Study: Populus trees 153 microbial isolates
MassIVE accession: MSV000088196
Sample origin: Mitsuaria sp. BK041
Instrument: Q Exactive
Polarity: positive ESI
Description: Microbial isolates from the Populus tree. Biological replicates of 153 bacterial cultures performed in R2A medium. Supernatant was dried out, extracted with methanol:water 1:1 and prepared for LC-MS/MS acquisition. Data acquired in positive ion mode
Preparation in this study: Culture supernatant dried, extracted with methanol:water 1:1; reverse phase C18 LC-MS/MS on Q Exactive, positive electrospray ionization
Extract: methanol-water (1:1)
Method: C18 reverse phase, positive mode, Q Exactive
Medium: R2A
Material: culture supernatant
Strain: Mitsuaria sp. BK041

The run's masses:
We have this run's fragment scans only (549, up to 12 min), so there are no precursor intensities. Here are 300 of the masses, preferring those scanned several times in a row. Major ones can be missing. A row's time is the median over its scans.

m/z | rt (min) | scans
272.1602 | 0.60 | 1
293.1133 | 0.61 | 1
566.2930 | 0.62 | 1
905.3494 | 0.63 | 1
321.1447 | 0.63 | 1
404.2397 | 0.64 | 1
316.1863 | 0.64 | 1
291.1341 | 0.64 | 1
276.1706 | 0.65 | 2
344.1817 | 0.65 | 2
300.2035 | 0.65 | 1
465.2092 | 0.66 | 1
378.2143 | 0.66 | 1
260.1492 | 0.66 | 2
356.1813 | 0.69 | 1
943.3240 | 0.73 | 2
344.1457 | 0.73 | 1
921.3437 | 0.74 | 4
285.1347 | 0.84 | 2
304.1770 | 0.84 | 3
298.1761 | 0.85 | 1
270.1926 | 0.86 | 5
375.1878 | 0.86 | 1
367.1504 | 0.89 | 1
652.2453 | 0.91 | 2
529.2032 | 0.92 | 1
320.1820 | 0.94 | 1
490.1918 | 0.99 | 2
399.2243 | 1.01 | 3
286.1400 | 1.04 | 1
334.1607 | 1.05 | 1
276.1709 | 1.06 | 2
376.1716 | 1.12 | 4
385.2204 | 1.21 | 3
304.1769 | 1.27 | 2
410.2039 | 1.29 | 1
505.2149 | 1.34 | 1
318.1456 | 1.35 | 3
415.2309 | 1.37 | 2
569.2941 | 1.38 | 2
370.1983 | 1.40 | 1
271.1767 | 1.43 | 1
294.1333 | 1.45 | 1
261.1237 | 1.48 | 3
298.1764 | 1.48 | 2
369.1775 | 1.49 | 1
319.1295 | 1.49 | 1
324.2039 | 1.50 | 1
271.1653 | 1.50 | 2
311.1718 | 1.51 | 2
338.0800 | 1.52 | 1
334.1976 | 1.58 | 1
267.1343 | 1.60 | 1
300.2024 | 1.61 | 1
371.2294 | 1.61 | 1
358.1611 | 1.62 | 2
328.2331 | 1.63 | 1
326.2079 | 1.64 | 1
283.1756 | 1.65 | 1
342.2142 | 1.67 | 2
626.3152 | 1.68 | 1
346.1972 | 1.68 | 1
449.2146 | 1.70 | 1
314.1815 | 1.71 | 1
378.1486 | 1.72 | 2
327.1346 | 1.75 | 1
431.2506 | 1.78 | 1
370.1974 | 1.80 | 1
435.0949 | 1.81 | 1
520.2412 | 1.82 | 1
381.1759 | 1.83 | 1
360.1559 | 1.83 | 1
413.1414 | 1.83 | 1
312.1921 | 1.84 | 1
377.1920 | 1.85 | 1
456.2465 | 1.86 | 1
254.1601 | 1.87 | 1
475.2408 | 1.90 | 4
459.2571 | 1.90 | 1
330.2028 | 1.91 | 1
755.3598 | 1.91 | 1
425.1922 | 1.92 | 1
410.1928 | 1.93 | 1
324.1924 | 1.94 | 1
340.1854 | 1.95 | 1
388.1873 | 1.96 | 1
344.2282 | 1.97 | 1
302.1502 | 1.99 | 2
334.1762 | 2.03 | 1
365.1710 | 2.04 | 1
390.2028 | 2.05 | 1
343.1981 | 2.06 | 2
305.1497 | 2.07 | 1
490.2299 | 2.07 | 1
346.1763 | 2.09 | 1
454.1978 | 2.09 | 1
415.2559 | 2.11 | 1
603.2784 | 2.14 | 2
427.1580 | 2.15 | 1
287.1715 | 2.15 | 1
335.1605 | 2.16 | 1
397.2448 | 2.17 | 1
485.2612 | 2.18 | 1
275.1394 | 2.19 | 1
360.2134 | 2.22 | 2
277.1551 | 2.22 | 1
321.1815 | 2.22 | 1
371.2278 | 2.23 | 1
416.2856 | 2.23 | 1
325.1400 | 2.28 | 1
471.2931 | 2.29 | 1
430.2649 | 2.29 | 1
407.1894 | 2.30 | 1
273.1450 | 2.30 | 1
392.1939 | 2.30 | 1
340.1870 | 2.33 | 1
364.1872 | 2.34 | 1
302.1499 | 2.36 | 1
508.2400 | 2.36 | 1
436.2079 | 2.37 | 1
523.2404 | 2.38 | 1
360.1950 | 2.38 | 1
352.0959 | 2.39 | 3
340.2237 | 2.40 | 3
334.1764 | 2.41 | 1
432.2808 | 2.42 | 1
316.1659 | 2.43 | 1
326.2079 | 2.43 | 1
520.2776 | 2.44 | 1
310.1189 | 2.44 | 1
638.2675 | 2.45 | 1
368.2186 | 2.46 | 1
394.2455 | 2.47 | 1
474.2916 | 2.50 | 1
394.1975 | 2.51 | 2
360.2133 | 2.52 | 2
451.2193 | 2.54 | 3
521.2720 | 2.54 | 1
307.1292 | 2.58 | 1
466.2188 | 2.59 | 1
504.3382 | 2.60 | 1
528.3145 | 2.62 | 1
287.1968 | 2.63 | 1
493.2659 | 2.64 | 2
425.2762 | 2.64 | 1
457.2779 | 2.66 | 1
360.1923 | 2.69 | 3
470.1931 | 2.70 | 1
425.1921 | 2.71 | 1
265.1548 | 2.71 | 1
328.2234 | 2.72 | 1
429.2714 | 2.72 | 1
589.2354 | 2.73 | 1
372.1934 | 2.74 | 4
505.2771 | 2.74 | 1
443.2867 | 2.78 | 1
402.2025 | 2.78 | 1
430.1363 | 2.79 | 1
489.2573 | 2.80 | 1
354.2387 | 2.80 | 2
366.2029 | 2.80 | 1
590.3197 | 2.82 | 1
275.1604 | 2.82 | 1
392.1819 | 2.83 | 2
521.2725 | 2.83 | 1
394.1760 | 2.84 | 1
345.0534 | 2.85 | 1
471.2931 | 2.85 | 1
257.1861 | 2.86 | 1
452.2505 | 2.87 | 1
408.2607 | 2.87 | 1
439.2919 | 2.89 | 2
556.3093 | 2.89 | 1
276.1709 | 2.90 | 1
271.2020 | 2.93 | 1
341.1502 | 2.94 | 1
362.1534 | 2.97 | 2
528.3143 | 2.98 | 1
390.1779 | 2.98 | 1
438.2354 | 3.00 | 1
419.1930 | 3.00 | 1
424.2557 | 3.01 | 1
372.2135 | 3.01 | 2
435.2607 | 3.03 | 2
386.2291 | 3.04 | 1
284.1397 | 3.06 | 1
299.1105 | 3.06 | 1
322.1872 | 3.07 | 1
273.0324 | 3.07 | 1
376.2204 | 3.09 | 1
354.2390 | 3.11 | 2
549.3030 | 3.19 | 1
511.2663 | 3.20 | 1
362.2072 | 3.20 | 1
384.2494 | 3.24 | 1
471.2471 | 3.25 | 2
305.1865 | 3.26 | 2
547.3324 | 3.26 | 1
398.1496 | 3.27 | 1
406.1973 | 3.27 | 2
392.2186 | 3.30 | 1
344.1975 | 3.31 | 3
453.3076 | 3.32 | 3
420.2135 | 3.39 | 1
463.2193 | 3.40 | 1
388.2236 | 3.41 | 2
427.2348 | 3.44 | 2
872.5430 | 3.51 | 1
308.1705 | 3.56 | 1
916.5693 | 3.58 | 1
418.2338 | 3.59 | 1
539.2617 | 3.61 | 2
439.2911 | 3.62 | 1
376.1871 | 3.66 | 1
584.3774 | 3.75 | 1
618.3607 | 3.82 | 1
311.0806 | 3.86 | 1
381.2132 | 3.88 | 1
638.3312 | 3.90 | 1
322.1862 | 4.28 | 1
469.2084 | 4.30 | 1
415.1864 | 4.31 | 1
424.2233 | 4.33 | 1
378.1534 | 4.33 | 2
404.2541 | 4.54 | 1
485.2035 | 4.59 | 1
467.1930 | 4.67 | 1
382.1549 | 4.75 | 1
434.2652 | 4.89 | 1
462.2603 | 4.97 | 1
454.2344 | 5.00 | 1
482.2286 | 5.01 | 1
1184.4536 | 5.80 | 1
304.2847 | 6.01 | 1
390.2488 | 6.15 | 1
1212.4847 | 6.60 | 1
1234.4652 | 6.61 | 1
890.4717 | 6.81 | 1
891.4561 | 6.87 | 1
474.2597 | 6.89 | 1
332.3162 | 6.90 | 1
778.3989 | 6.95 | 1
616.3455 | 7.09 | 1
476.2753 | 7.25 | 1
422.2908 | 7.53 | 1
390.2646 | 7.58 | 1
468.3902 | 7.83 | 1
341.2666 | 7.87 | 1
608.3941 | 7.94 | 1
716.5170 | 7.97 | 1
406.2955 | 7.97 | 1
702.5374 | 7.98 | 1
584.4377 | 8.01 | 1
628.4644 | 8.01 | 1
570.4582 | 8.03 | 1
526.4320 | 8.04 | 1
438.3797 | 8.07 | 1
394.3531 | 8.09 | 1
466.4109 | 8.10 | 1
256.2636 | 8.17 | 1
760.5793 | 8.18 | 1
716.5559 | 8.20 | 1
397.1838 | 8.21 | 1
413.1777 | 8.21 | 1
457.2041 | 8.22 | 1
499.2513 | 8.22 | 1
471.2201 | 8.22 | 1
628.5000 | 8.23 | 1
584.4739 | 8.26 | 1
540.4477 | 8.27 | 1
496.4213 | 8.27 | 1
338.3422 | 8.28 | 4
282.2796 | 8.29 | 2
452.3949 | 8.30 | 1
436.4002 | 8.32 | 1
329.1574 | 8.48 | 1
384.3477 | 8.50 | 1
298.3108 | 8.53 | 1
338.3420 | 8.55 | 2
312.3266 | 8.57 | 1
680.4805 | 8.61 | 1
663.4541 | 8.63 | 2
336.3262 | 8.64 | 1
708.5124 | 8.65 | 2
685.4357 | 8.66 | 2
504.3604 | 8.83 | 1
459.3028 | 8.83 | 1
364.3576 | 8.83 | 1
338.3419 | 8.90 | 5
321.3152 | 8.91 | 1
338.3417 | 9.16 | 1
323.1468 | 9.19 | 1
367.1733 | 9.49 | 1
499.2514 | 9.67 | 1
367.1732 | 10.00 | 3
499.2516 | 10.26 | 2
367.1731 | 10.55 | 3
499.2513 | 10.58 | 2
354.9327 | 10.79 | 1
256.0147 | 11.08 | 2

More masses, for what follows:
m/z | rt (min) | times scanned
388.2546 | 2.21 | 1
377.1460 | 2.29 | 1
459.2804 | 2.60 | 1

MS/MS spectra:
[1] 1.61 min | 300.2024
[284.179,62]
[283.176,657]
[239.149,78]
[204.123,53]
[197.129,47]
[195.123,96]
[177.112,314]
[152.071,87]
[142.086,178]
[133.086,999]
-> [M+NH4]+ of C12H26O7; a weak lead is Hexaethylene glycol, OCCOCCOCCOCCOCCOCCO or something close to it.
Possible structures for C12H26O7 [M+NH4]+ (probability): 0.46 Hexaethylene glycol, OCCOCCOCCOCCOCCOCCO; 0.54 something else
Annotated peaks: 133.086: C6H13O3+; 152.071: C8H10NO2+; 195.123: C8H19O5+; 204.123: C9H18NO4+; 239.149: C10H23O6+ loss of C2H7NO; 283.176: C12H27O7+ loss of NH3

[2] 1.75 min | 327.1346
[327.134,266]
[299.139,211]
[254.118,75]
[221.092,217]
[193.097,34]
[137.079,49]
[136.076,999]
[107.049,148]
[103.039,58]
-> [M+H]+ of C18H18N2O4; a weak lead is O=C1NC(Cc2ccc(O)cc2)C(=O)NC1Cc1ccc(O)cc1 or something close to it.
Annotated peaks: 103.039: C4H7O3+; 107.049: C7H7O+; 136.076: C8H10NO+; 221.092: C11H13N2O3+; 254.118: C16H16NO2+ loss of C2H3NO2; 299.139: C17H19N2O3+ loss of CO; 327.134: C18H19N2O4+ (precursor)

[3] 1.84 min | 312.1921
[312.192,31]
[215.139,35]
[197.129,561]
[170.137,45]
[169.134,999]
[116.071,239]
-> [M+H]+ of C15H25N3O4; a weak lead is Pro-Val-Pro, CC(C)C(NC(=O)C1CCCN1)C(=O)N1CCCC1C(=O)O or something close to it.
Possible structures for C15H25N3O4 [M+H]+ (probability): 0.30 Pro-Val-Pro, CC(C)C(NC(=O)C1CCCN1)C(=O)N1CCCC1C(=O)O; 0.11 Val-pro-pro, CC(C)C(N)C(=O)N1CCCC1C(=O)N1CCCC1C(=O)O; 0.59 something else
Annotated peaks: 116.071: C5H10NO2+; 169.134: C9H17N2O+; 197.129: C10H17N2O2+; 312.192: C15H26N3O4+ (precursor)

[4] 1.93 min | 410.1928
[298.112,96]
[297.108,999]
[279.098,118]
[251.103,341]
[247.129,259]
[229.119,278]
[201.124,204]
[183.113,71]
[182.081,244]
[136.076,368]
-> [M+H]+ of C19H27N3O7; a weak lead is Ile-Asp-Tyr, CCC(C)C(N)C(=O)NC(CC(=O)O)C(=O)NC(Cc1ccc(O)cc1)C(=O)O or something close to it.
Annotated peaks: 136.076: C8H10NO+; 182.081: C9H12NO3+; 183.113: C9H15N2O2+; 201.124: C9H17N2O3+; 229.119: C10H17N2O4+; 247.129: C10H19N2O5+; 251.103: C12H15N2O4+; 279.098: C13H15N2O5+; 297.108: C13H17N2O6+

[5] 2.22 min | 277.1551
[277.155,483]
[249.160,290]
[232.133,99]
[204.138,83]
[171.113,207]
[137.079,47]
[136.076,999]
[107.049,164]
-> Tentative: Cyclo(Tyr-Leu) (C15H20N2O3, [M+H]+), CC(C)CC1NC(=O)C(Cc2ccc(O)cc2)NC1=O, or a close isomer.
Annotated peaks: 107.049: C7H7O+; 136.076: C8H10NO+; 171.113: C8H15N2O2+; 232.133: C14H18NO2+ loss of CH3NO; 249.160: C14H21N2O2+ loss of CO; 277.155: C15H21N2O3+ (precursor)

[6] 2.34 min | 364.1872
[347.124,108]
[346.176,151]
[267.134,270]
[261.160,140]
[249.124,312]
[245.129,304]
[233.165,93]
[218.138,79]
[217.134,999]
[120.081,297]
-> [M+H]+ of C18H25N3O5; a weak lead is Pro-Phe-Thr, CC(O)C(NC(=O)C(Cc1ccccc1)NC(=O)C1CCCN1)C(=O)O or something close to it.
Possible structures for C18H25N3O5 [M+H]+ (probability): 0.42 Pro-Phe-Thr, CC(O)C(NC(=O)C(Cc1ccccc1)NC(=O)C1CCCN1)C(=O)O; 0.58 something else
Annotated peaks: 120.081: C8H10N+; 217.134: C13H17N2O+; 233.165: C14H21N2O+; 245.129: C14H17N2O2+; 249.124: C13H17N2O3+; 261.160: C15H21N2O2+; 267.134: C13H19N2O4+ loss of C5H7NO; 346.176: C18H24N3O4+ loss of H2O

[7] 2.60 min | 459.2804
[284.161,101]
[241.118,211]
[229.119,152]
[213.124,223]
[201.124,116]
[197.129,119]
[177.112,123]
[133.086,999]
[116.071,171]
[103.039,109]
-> [M+H]+ of C20H42O11, probably decaethylene glycol, OCCOCCOCCOCCOCCOCCOCCOCCOCCOCCO. A better scan would help confirm this.
Possible structures for C20H42O11 [M+H]+ (probability): 0.79 decaethylene glycol, OCCOCCOCCOCCOCCOCCOCCOCCOCCOCCO; 0.21 something else
Annotated peaks: 103.039: C4H7O3+; 133.086: C6H13O3+; 177.112: C8H17O4+

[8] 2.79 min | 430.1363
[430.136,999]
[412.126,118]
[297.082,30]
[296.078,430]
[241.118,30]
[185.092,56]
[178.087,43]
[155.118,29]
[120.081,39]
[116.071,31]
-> [M+H]+ of C19H19N5O7; best candidate, uncertain: O=c1[nH]c(=O)c2nc(-c3c[nH]c4ccccc34)c(=O)n(CC(O)C(O)C(O)CO)c2[nH]1. A better scan would help confirm this.
Possible structures for C19H19N5O7 [M+H]+ (probability): 0.50 O=c1[nH]c(=O)c2nc(-c3c[nH]c4ccccc34)c(=O)n(CC(O)C(O)C(O)CO)c2[nH]1; 0.50 something else
Annotated peaks: 116.071: C5H10NO2+; 120.081: C8H10N+; 178.087: C10H12NO2+; 185.092: C8H13N2O3+; 296.078: C14H10N5O3+; 412.126: C19H18N5O6+ loss of H2O; 430.136: C19H20N5O7+ (precursor)

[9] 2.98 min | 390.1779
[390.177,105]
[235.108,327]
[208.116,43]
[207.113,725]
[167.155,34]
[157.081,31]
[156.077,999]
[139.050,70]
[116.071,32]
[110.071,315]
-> [M+H]+ of C18H23N5O5; a weak lead is NC(CO)C(=O)NC(Cc1ccccc1)C(=O)NC(Cc1cnc[nH]1)C(=O)O or something close to it. Likely class: Polypeptides.
Possible structures for C18H23N5O5 [M+H]+ (probability): 0.18 NC(CO)C(=O)NC(Cc1ccccc1)C(=O)NC(Cc1cnc[nH]1)C(=O)O; 0.82 something else
Annotated peaks: 110.071: C5H8N3+; 139.050: C6H7N2O2+; 156.077: C6H10N3O2+; 207.113: C11H15N2O2+; 235.108: C12H15N2O3+; 390.177: C18H24N5O5+ (precursor)

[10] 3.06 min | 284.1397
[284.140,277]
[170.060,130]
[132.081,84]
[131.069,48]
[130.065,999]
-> [M+H]+ of cyclo(L-Trp-L-Pro) (C16H17N3O2); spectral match. c1ccc2c(CC3NC(=O)C4CCCN4C3=O)c[nH]c2c1.
Annotated peaks: 130.065: C9H8N+ indolylmethyl (quinolinium); 132.081: C9H10N+; 170.060: C11H8NO+; 284.140: C16H18N3O2+ (precursor)

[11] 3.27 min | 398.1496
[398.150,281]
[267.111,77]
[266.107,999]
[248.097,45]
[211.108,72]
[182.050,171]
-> [M+H]+ of C16H23N5O5S; best candidate, uncertain: 2-Methylthioribosyl-trans-zeatin, CSc1nc(NCC=C(C)CO)c2ncn(C3OC(CO)C(O)C3O)c2n1.
Possible structures for C16H23N5O5S [M+H]+ (probability): 0.70 2-Methylthioribosyl-trans-zeatin, CSc1nc(NCC=C(C)CO)c2ncn(C3OC(CO)C(O)C3O)c2n1; 0.30 something else
Annotated peaks: 182.050: C6H8N5S+; 211.108: C10H15N2O3+; 248.097: C11H14N5S+; 266.107: C11H16N5OS+; 398.150: C16H24N5O5S+ (precursor)

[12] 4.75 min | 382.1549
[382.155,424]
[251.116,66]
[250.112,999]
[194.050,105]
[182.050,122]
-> [M+H]+ of C16H23N5O4S, probably CSc1nc(NCC=C(C)C)c2ncn(C3OC(CO)C(O)C3O)c2n1.
Possible structures for C16H23N5O4S [M+H]+ (probability): 0.74 CSc1nc(NCC=C(C)C)c2ncn(C3OC(CO)C(O)C3O)c2n1; 0.26 something else
Annotated peaks: 182.050: C6H8N5S+; 194.050: C7H8N5S+; 250.112: C11H16N5S+; 382.155: C16H24N5O4S+ (precursor)

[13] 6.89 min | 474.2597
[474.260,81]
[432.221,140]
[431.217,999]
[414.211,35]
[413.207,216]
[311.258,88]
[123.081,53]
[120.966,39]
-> A weak lead: LPE 16:1, C21H42NO7P, [M+Na]+.
Annotated peaks: 123.081: C8H11O+; 311.258: C19H35O3+; 413.207: C19H35NaO6P+ loss of C2H7NO; 431.217: C19H37NaO7P+ loss of C2H5N; 474.260: C21H42NNaO7P+ (precursor)

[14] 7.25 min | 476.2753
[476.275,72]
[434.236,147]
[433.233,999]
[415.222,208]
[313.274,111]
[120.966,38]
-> [M+Na]+ of LPE 16:0, C21H44NO7P; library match, given at the level the spectrum supports.
Annotated peaks: 313.274: C19H37O3+; 415.222: C19H37NaO6P+ loss of C2H7NO; 433.233: C19H39NaO7P+ loss of C2H5N; 476.275: C21H44NNaO7P+ (precursor)

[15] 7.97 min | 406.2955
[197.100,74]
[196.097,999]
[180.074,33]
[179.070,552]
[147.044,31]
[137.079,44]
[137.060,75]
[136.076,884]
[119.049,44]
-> [M+H]+ of C24H39NO4; probably methyl 3-(4-hydroxyphenyl)-2-(tetradecanoylamino)propanoate, CCCCCCCCCCCCCC(=O)NC(Cc1ccc(O)cc1)C(=O)OC or a near isomer. Likely class: Carboxylic acids and derivatives.
Annotated peaks: 119.049: C8H7O+; 136.076: C8H10NO+; 137.060: C8H9O2+; 179.070: C10H11O3+; 196.097: C10H14NO3+

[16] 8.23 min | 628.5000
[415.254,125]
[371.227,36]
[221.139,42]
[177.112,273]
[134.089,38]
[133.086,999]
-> [M+NH4]+ of C32H66O10; a weak lead is CCCCCCCCCCCCCCOCCOCCOCCOCCOCCOCCOCCOCCOCCO or something close to it. Likely class: Organooxygen compounds.
Annotated peaks: 133.086: C6H13O3+; 177.112: C8H17O4+; 221.139: C10H21O5+; 415.254: C18H39O10+

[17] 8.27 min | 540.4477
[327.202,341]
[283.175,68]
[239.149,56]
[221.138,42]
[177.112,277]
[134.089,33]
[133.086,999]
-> [M+NH4]+ of C28H58O8; a weak lead is CCCCCCCCCCCCCCOCCOCCOCCOCCOCCOCCOCCO or something close to it.
Annotated peaks: 239.149: C10H23O6+; 283.175: C12H27O7+; 327.202: C14H31O8+

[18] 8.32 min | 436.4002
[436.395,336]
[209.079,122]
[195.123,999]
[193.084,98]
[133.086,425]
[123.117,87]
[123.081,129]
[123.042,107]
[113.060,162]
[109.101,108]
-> [M+NH4]+ of C24H50O5; a weak lead is 2-[2-[2-(2-hexadecoxyethoxy)ethoxy]ethoxy]ethanol, CCCCCCCCCCCCCCCCOCCOCCOCCOCCO or something close to it.
Annotated peaks: 109.101: C8H13+; 113.060: C6H9O2+; 123.081: C8H11O+; 123.117: C9H15+; 195.123: C8H19O5+

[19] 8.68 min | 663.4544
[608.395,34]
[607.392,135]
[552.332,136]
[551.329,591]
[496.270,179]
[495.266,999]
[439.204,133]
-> [M+H]+ of C42H63O4P, probably Tris(2,4-di-tert-butylphenyl)phosphate, CC(C)(C)c1ccc(OP(=O)(Oc2ccc(C(C)(C)C)cc2C(C)(C)C)Oc2ccc(C(C)(C)C)cc2C(C)(C)C)c(C(C)(C)C)c1.
Possible structures for C42H63O4P [M+H]+ (probability): 0.84 Tris(2,4-di-tert-butylphenyl)phosphate, CC(C)(C)c1ccc(OP(=O)(Oc2ccc(C(C)(C)C)cc2C(C)(C)C)Oc2ccc(C(C)(C)C)cc2C(C)(C)C)c(C(C)(C)C)c1; 0.16 something else
Annotated peaks: 439.204: C26H32O4P+; 495.266: C30H40O4P+; 551.329: C34H48O4P+; 607.392: C38H56O4P+ loss of C4H8

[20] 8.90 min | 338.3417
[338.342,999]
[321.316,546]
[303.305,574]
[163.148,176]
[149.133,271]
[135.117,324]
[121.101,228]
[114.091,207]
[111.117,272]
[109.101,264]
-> C22H43NO, seen as [M+H]+: FA 22:1 amide.
Annotated peaks: 109.101: C8H13+; 111.117: C8H15+; 114.091: C6H12NO+; 121.101: C9H13+; 135.117: C10H15+; 149.133: C11H17+; 163.148: C12H19+; 303.305: C22H39+ loss of H2O + NH3; 321.316: C22H41O+ loss of NH3; 338.342: C22H44NO+ (precursor)

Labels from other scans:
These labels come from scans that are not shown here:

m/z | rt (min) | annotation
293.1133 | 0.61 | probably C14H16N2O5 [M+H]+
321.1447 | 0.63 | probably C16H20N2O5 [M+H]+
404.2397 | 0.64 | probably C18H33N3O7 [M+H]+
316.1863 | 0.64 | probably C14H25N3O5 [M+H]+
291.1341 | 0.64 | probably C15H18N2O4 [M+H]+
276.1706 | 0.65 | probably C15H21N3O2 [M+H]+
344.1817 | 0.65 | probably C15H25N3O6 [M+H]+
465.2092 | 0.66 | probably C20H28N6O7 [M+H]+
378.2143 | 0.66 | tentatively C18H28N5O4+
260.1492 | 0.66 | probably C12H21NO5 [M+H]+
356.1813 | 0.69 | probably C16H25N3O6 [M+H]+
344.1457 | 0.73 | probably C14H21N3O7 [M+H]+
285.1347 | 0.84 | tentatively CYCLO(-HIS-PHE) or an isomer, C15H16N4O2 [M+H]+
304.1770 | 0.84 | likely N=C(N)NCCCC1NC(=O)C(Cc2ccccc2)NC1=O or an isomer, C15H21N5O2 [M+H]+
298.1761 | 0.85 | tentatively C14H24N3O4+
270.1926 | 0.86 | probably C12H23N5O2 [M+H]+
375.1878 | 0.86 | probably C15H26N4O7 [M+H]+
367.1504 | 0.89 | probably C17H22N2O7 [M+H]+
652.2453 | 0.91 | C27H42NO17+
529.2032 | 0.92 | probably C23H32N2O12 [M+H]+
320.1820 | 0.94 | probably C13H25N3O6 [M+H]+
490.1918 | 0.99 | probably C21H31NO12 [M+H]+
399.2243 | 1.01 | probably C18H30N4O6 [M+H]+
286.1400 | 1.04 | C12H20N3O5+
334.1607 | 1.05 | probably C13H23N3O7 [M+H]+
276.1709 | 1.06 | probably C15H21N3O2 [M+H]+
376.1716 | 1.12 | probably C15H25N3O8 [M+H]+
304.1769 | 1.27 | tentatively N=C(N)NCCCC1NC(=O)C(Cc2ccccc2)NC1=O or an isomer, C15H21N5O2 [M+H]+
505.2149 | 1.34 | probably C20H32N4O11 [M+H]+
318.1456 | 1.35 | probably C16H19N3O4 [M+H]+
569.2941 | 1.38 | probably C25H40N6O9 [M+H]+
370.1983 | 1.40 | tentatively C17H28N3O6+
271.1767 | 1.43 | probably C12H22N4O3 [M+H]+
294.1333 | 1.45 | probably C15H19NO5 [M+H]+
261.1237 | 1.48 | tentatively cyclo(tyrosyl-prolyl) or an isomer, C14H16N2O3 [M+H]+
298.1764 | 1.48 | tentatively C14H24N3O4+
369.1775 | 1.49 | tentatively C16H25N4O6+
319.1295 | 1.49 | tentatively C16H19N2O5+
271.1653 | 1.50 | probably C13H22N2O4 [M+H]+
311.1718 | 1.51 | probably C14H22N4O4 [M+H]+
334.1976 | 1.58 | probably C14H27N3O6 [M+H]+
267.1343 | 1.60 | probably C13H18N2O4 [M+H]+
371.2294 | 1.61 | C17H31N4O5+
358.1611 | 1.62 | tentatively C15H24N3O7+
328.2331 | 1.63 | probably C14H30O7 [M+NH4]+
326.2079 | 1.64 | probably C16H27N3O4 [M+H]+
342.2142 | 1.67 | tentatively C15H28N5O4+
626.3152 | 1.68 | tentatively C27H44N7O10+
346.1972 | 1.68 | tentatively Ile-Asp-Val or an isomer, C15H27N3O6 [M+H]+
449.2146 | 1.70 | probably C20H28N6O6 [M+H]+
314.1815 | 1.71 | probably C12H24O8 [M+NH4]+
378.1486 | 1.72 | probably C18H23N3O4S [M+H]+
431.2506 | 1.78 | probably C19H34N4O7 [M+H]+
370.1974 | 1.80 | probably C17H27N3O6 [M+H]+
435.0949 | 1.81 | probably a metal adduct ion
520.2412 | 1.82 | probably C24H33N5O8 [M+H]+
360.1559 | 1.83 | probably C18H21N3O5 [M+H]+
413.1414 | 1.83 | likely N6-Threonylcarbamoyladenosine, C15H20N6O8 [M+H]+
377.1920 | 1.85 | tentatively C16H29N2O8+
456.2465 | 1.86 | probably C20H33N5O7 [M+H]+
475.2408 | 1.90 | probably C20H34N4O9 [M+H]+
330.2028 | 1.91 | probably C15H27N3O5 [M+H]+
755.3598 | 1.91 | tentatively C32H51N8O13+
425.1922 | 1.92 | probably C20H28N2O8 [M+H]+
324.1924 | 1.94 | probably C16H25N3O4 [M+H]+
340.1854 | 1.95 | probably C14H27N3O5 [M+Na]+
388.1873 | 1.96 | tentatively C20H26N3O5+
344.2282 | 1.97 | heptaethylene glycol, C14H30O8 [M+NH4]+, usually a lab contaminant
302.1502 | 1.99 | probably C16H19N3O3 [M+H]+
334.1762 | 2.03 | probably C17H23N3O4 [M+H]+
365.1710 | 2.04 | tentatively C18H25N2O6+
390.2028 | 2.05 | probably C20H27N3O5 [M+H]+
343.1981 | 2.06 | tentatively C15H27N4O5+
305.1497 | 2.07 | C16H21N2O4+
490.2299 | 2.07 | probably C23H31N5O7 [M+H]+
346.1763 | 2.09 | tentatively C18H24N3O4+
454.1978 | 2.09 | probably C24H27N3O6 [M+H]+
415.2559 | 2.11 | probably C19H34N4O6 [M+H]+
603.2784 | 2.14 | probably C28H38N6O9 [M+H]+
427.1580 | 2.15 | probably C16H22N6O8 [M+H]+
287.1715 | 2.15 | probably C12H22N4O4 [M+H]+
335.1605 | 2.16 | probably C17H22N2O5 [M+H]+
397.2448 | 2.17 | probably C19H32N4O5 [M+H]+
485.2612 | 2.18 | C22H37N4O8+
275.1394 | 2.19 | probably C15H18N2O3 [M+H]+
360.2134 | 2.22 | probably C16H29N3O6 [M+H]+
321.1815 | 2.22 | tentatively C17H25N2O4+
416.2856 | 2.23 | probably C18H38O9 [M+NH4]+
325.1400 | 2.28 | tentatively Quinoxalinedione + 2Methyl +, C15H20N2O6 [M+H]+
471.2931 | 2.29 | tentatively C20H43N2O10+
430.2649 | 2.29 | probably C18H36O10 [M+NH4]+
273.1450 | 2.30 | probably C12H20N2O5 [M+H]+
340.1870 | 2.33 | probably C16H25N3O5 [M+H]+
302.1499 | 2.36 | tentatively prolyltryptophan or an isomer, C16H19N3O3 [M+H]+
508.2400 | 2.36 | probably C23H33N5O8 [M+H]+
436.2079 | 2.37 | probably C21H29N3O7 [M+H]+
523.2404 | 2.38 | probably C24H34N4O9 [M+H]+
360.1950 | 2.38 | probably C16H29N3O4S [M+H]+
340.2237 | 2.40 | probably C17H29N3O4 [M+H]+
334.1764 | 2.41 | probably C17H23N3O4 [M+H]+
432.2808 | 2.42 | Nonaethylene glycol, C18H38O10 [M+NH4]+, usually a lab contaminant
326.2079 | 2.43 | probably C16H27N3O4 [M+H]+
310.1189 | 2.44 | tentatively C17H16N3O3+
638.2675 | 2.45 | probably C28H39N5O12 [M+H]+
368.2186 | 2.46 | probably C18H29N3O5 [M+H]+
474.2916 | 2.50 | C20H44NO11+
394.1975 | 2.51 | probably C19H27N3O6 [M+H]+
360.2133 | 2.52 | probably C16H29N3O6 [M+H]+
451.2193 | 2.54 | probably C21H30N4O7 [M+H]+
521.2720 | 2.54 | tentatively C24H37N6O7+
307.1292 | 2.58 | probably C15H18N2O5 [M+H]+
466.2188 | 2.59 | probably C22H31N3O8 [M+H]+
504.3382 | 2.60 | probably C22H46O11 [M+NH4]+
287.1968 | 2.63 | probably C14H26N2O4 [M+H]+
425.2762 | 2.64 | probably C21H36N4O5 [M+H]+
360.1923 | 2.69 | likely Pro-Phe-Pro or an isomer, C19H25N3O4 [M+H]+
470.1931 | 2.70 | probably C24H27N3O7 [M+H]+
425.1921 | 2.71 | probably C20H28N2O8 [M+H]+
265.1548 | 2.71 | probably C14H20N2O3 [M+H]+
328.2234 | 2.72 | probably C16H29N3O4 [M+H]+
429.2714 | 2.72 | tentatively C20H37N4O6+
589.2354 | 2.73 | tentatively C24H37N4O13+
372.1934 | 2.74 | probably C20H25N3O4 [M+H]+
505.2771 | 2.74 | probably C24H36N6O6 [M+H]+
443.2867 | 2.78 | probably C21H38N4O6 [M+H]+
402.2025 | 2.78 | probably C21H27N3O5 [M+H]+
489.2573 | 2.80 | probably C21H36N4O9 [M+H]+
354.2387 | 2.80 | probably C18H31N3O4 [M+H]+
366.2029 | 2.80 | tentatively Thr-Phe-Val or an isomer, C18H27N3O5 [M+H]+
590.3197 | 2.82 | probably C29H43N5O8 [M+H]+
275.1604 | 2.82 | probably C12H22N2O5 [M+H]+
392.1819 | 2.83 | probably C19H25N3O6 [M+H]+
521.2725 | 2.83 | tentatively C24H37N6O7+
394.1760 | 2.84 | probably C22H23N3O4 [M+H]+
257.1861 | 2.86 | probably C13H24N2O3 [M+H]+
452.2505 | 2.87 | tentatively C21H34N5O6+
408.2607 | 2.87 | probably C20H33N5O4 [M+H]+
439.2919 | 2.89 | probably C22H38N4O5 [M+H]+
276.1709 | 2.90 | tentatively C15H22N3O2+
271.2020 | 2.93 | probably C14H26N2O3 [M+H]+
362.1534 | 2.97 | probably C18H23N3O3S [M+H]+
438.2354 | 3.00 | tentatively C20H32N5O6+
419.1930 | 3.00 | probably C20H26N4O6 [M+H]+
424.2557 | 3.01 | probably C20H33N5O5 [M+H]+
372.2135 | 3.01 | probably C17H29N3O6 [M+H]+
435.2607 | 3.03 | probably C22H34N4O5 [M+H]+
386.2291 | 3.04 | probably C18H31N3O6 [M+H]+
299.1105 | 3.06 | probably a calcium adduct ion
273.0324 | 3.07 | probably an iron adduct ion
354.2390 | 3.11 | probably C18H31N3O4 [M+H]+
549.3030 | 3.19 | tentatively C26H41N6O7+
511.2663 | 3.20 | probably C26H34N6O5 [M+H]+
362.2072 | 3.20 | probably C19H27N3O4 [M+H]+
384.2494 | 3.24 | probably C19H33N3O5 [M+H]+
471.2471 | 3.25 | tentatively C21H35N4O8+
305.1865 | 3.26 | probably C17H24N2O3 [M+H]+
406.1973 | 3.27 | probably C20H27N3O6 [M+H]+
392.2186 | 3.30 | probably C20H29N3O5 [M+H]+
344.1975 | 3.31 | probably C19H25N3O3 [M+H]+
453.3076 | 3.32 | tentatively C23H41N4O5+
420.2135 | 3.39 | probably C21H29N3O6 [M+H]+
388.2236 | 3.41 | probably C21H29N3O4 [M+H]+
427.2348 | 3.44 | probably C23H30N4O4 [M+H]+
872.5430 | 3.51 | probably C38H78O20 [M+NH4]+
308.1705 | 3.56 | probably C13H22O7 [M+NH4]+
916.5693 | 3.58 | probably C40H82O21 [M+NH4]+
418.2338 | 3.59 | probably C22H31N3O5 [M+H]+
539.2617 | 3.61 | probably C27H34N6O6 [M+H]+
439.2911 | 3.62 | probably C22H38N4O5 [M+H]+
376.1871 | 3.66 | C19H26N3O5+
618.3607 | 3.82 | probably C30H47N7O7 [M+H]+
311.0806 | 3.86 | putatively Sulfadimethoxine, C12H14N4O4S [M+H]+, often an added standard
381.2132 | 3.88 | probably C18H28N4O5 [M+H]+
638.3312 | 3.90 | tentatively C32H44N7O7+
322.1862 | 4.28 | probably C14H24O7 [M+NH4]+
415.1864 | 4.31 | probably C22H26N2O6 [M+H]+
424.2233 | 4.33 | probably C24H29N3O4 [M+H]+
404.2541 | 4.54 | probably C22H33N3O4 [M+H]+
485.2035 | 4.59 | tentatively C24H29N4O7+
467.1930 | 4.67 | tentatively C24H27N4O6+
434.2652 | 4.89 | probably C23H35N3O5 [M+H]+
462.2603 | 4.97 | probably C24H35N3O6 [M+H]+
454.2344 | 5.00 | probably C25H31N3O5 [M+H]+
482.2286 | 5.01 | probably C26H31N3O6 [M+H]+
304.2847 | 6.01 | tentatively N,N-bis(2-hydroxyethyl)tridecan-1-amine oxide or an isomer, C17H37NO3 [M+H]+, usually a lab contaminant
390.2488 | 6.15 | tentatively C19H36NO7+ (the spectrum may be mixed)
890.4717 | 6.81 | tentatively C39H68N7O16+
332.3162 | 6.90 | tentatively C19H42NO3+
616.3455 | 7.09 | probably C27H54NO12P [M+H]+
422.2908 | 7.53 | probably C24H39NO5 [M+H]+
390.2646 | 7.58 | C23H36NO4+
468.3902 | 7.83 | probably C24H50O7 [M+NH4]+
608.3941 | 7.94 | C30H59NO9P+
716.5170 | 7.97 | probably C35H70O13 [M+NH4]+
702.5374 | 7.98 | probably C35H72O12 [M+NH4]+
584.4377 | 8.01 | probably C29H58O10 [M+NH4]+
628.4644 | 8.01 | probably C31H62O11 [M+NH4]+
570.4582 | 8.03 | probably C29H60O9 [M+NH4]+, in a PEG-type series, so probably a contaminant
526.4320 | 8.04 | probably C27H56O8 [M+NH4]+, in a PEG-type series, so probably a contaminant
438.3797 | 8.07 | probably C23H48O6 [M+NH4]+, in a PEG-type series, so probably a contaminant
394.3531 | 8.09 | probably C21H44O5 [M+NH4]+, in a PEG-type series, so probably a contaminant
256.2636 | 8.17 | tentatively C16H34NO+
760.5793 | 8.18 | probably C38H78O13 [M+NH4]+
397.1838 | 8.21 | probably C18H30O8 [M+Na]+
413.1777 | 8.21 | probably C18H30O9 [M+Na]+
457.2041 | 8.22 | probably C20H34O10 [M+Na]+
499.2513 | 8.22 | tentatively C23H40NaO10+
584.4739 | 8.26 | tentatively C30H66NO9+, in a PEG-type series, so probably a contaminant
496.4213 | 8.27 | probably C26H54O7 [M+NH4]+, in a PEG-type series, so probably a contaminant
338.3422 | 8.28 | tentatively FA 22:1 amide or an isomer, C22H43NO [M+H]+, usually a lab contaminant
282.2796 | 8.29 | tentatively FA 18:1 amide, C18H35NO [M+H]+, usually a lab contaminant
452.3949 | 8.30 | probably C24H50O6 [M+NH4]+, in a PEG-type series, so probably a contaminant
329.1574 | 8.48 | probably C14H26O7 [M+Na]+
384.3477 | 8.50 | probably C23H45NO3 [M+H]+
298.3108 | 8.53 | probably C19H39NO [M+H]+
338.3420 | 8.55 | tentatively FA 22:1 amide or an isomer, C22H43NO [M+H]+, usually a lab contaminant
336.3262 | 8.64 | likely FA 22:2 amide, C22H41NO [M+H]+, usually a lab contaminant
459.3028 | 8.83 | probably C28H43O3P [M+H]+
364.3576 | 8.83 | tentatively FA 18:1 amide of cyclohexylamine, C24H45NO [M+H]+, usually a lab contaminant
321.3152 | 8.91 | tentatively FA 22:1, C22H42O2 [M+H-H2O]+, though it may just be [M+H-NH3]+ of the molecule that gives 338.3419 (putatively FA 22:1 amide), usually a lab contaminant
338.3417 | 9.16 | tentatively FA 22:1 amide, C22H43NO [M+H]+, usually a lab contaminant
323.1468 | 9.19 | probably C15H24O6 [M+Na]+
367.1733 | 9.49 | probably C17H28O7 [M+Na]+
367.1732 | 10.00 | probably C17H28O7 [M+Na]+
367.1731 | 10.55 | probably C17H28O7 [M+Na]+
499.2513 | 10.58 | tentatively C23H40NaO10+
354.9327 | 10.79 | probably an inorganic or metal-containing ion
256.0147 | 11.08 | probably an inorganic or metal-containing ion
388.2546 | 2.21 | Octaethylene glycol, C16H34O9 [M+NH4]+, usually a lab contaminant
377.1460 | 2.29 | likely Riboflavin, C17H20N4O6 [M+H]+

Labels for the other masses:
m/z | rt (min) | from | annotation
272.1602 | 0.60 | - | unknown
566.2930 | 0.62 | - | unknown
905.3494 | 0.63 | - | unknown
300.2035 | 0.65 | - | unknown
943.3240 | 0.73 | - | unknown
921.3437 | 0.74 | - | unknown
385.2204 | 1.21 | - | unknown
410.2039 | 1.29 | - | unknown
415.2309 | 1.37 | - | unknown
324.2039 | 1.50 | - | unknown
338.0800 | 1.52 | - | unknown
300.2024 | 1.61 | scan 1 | tentatively Hexaethylene glycol or an isomer, C12H26O7 [M+NH4]+, usually a lab contaminant
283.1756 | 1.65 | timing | probably [M+H]+ of the molecule that gives 300.2024 (tentatively Hexaethylene glycol or an isomer), usually a lab contaminant
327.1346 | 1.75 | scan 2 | tentatively O=C1NC(Cc2ccc(O)cc2)C(=O)NC1Cc1ccc(O)cc1 or an isomer, C18H18N2O4 [M+H]+
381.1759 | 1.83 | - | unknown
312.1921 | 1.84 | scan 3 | tentatively Pro-Val-Pro or an isomer, C15H25N3O4 [M+H]+
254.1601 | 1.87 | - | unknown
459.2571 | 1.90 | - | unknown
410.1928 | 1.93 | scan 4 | tentatively Ile-Asp-Tyr or an isomer, C19H27N3O7 [M+H]+
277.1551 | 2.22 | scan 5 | tentatively Cyclo(Tyr-Leu) or an isomer, C15H20N2O3 [M+H]+
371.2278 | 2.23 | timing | probably [M+H]+ of the molecule that gives 388.2546 (Octaethylene glycol), usually a lab contaminant
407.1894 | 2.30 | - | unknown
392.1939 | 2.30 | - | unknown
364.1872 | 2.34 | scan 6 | tentatively Pro-Phe-Thr or an isomer, C18H25N3O5 [M+H]+
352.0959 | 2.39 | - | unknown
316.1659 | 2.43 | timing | probably [M+H-H2O]+ of the molecule that gives 334.1764 (C17H23N3O4)
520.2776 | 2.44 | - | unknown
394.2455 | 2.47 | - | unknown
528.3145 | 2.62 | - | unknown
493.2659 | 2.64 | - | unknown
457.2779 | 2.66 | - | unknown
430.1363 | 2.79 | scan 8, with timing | tentatively O=c1[nH]c(=O)c2nc(-c3c[nH]c4ccccc34)c(=O)n(CC(O)C(O)C(O)CO)c2[nH]1, C19H19N5O7 [M+H]+, though it may just be [M+K]+ of the molecule that gives 392.1819 (C19H25N3O6)
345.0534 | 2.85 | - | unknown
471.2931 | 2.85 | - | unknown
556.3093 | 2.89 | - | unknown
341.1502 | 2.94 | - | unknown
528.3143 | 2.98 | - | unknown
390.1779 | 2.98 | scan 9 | tentatively NC(CO)C(=O)NC(Cc1ccccc1)C(=O)NC(Cc1cnc[nH]1)C(=O)O or an isomer, C18H23N5O5 [M+H]+
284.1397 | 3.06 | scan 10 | putatively cyclo(L-Trp-L-Pro), C16H17N3O2 [M+H]+
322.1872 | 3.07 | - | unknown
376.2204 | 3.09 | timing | probably [M+Na]+ of the molecule that gives 354.2390 (C18H31N3O4)
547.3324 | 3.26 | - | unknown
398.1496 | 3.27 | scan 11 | tentatively 2-Methylthioribosyl-trans-zeatin, C16H23N5O5S [M+H]+
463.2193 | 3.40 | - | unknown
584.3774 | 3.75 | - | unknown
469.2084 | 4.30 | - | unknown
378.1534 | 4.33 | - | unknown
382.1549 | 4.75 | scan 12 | likely CSc1nc(NCC=C(C)C)c2ncn(C3OC(CO)C(O)C3O)c2n1, C16H23N5O4S [M+H]+
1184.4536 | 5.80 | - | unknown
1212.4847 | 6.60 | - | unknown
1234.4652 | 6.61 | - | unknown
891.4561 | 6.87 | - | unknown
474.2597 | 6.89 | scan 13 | tentatively LPE 16:1, C21H42NO7P [M+Na]+
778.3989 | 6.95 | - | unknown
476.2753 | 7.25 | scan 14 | putatively LPE 16:0, C21H44NO7P [M+Na]+
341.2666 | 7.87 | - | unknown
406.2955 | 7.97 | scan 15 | likely methyl 3-(4-hydroxyphenyl)-2-(tetradecanoylamino)propanoate or an isomer, C24H39NO4 [M+H]+
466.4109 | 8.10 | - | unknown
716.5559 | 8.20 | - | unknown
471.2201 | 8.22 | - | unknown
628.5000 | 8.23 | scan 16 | tentatively CCCCCCCCCCCCCCOCCOCCOCCOCCOCCOCCOCCOCCOCCO or an isomer, C32H66O10 [M+NH4]+, usually a lab contaminant
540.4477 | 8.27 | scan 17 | tentatively CCCCCCCCCCCCCCOCCOCCOCCOCCOCCOCCOCCO or an isomer, C28H58O8 [M+NH4]+, usually a lab contaminant
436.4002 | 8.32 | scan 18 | tentatively 2-[2-[2-(2-hexadecoxyethoxy)ethoxy]ethoxy]ethanol or an isomer, C24H50O5 [M+NH4]+, usually a lab contaminant
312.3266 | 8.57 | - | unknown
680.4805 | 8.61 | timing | probably [M+NH4]+ of the molecule that gives 663.4541 (likely Tris(2,4-di-tert-butylphenyl)phosphate), usually a lab contaminant
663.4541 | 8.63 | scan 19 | likely Tris(2,4-di-tert-butylphenyl)phosphate, C42H63O4P [M+H]+, usually a lab contaminant
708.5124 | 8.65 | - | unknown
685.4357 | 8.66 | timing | probably [M+Na]+ of the molecule that gives 663.4541 (likely Tris(2,4-di-tert-butylphenyl)phosphate), usually a lab contaminant
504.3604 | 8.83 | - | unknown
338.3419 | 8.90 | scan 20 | putatively FA 22:1 amide, C22H43NO [M+H]+, usually a lab contaminant
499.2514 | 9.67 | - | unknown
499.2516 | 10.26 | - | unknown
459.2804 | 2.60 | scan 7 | likely decaethylene glycol, C20H42O11 [M+H]+, usually a lab contaminant

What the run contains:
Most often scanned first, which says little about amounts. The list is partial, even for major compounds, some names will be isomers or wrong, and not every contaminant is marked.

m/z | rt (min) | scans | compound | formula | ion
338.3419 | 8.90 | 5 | putatively FA 22:1 amide, usually a lab contaminant | C22H43NO | [M+H]+
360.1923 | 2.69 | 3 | likely Pro-Phe-Pro or an isomer | C19H25N3O4 | [M+H]+
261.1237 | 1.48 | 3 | tentatively cyclo(tyrosyl-prolyl) or an isomer | C14H16N2O3 | [M+H]+
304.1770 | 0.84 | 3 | likely N=C(N)NCCCC1NC(=O)C(Cc2ccccc2)NC1=O or an isomer | C15H21N5O2 | [M+H]+
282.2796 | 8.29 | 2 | tentatively FA 18:1 amide, usually a lab contaminant | C18H35NO | [M+H]+
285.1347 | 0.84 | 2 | tentatively CYCLO(-HIS-PHE) or an isomer | C15H16N4O2 | [M+H]+
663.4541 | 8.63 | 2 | likely Tris(2,4-di-tert-butylphenyl)phosphate, usually a lab contaminant | C42H63O4P | [M+H]+
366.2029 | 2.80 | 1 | tentatively Thr-Phe-Val or an isomer | C18H27N3O5 | [M+H]+
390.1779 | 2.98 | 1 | tentatively NC(CO)C(=O)NC(Cc1ccccc1)C(=O)NC(Cc1cnc[nH]1)C(=O)O or an isomer | C18H23N5O5 | [M+H]+
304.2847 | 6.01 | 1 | tentatively N,N-bis(2-hydroxyethyl)tridecan-1-amine oxide or an isomer, usually a lab contaminant | C17H37NO3 | [M+H]+
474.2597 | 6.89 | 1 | tentatively LPE 16:1 | C21H42NO7P | [M+Na]+
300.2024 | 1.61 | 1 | tentatively Hexaethylene glycol or an isomer, usually a lab contaminant | C12H26O7 | [M+NH4]+
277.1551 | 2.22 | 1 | tentatively Cyclo(Tyr-Leu) or an isomer | C15H20N2O3 | [M+H]+
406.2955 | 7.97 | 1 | likely methyl 3-(4-hydroxyphenyl)-2-(tetradecanoylamino)propanoate or an isomer | C24H39NO4 | [M+H]+
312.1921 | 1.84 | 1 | tentatively Pro-Val-Pro or an isomer | C15H25N3O4 | [M+H]+
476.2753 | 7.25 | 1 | putatively LPE 16:0 | C21H44NO7P | [M+Na]+
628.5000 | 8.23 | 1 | tentatively CCCCCCCCCCCCCCOCCOCCOCCOCCOCCOCCOCCOCCOCCO or an isomer, usually a lab contaminant | C32H66O10 | [M+NH4]+
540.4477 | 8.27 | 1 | tentatively CCCCCCCCCCCCCCOCCOCCOCCOCCOCCOCCOCCO or an isomer, usually a lab contaminant | C28H58O8 | [M+NH4]+
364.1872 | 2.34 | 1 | tentatively Pro-Phe-Thr or an isomer | C18H25N3O5 | [M+H]+
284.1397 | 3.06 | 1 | putatively cyclo(L-Trp-L-Pro) | C16H17N3O2 | [M+H]+
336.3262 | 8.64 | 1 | likely FA 22:2 amide, usually a lab contaminant | C22H41NO | [M+H]+
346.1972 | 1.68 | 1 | tentatively Ile-Asp-Val or an isomer | C15H27N3O6 | [M+H]+
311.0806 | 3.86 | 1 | putatively Sulfadimethoxine, often an added standard | C12H14N4O4S | [M+H]+
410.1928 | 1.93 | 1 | tentatively Ile-Asp-Tyr or an isomer | C19H27N3O7 | [M+H]+
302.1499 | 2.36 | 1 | tentatively prolyltryptophan or an isomer | C16H19N3O3 | [M+H]+
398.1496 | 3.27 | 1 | tentatively 2-Methylthioribosyl-trans-zeatin | C16H23N5O5S | [M+H]+
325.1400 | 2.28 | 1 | tentatively Quinoxalinedione + 2Methyl + | C15H20N2O6 | [M+H]+
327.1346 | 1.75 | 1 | tentatively O=C1NC(Cc2ccc(O)cc2)C(=O)NC1Cc1ccc(O)cc1 or an isomer | C18H18N2O4 | [M+H]+
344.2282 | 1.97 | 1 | heptaethylene glycol, usually a lab contaminant | C14H30O8 | [M+NH4]+
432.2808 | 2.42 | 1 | Nonaethylene glycol, usually a lab contaminant | C18H38O10 | [M+NH4]+
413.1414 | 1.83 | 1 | likely N6-Threonylcarbamoyladenosine | C15H20N6O8 | [M+H]+
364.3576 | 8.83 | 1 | tentatively FA 18:1 amide of cyclohexylamine, usually a lab contaminant | C24H45NO | [M+H]+
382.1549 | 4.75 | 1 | likely CSc1nc(NCC=C(C)C)c2ncn(C3OC(CO)C(O)C3O)c2n1 | C16H23N5O4S | [M+H]+
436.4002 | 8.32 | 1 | tentatively 2-[2-[2-(2-hexadecoxyethoxy)ethoxy]ethoxy]ethanol or an isomer, usually a lab contaminant | C24H50O5 | [M+NH4]+
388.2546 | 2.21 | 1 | Octaethylene glycol, usually a lab contaminant | C16H34O9 | [M+NH4]+
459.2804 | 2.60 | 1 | likely decaethylene glycol, usually a lab contaminant | C20H42O11 | [M+H]+
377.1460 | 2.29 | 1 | likely Riboflavin | C17H20N4O6 | [M+H]+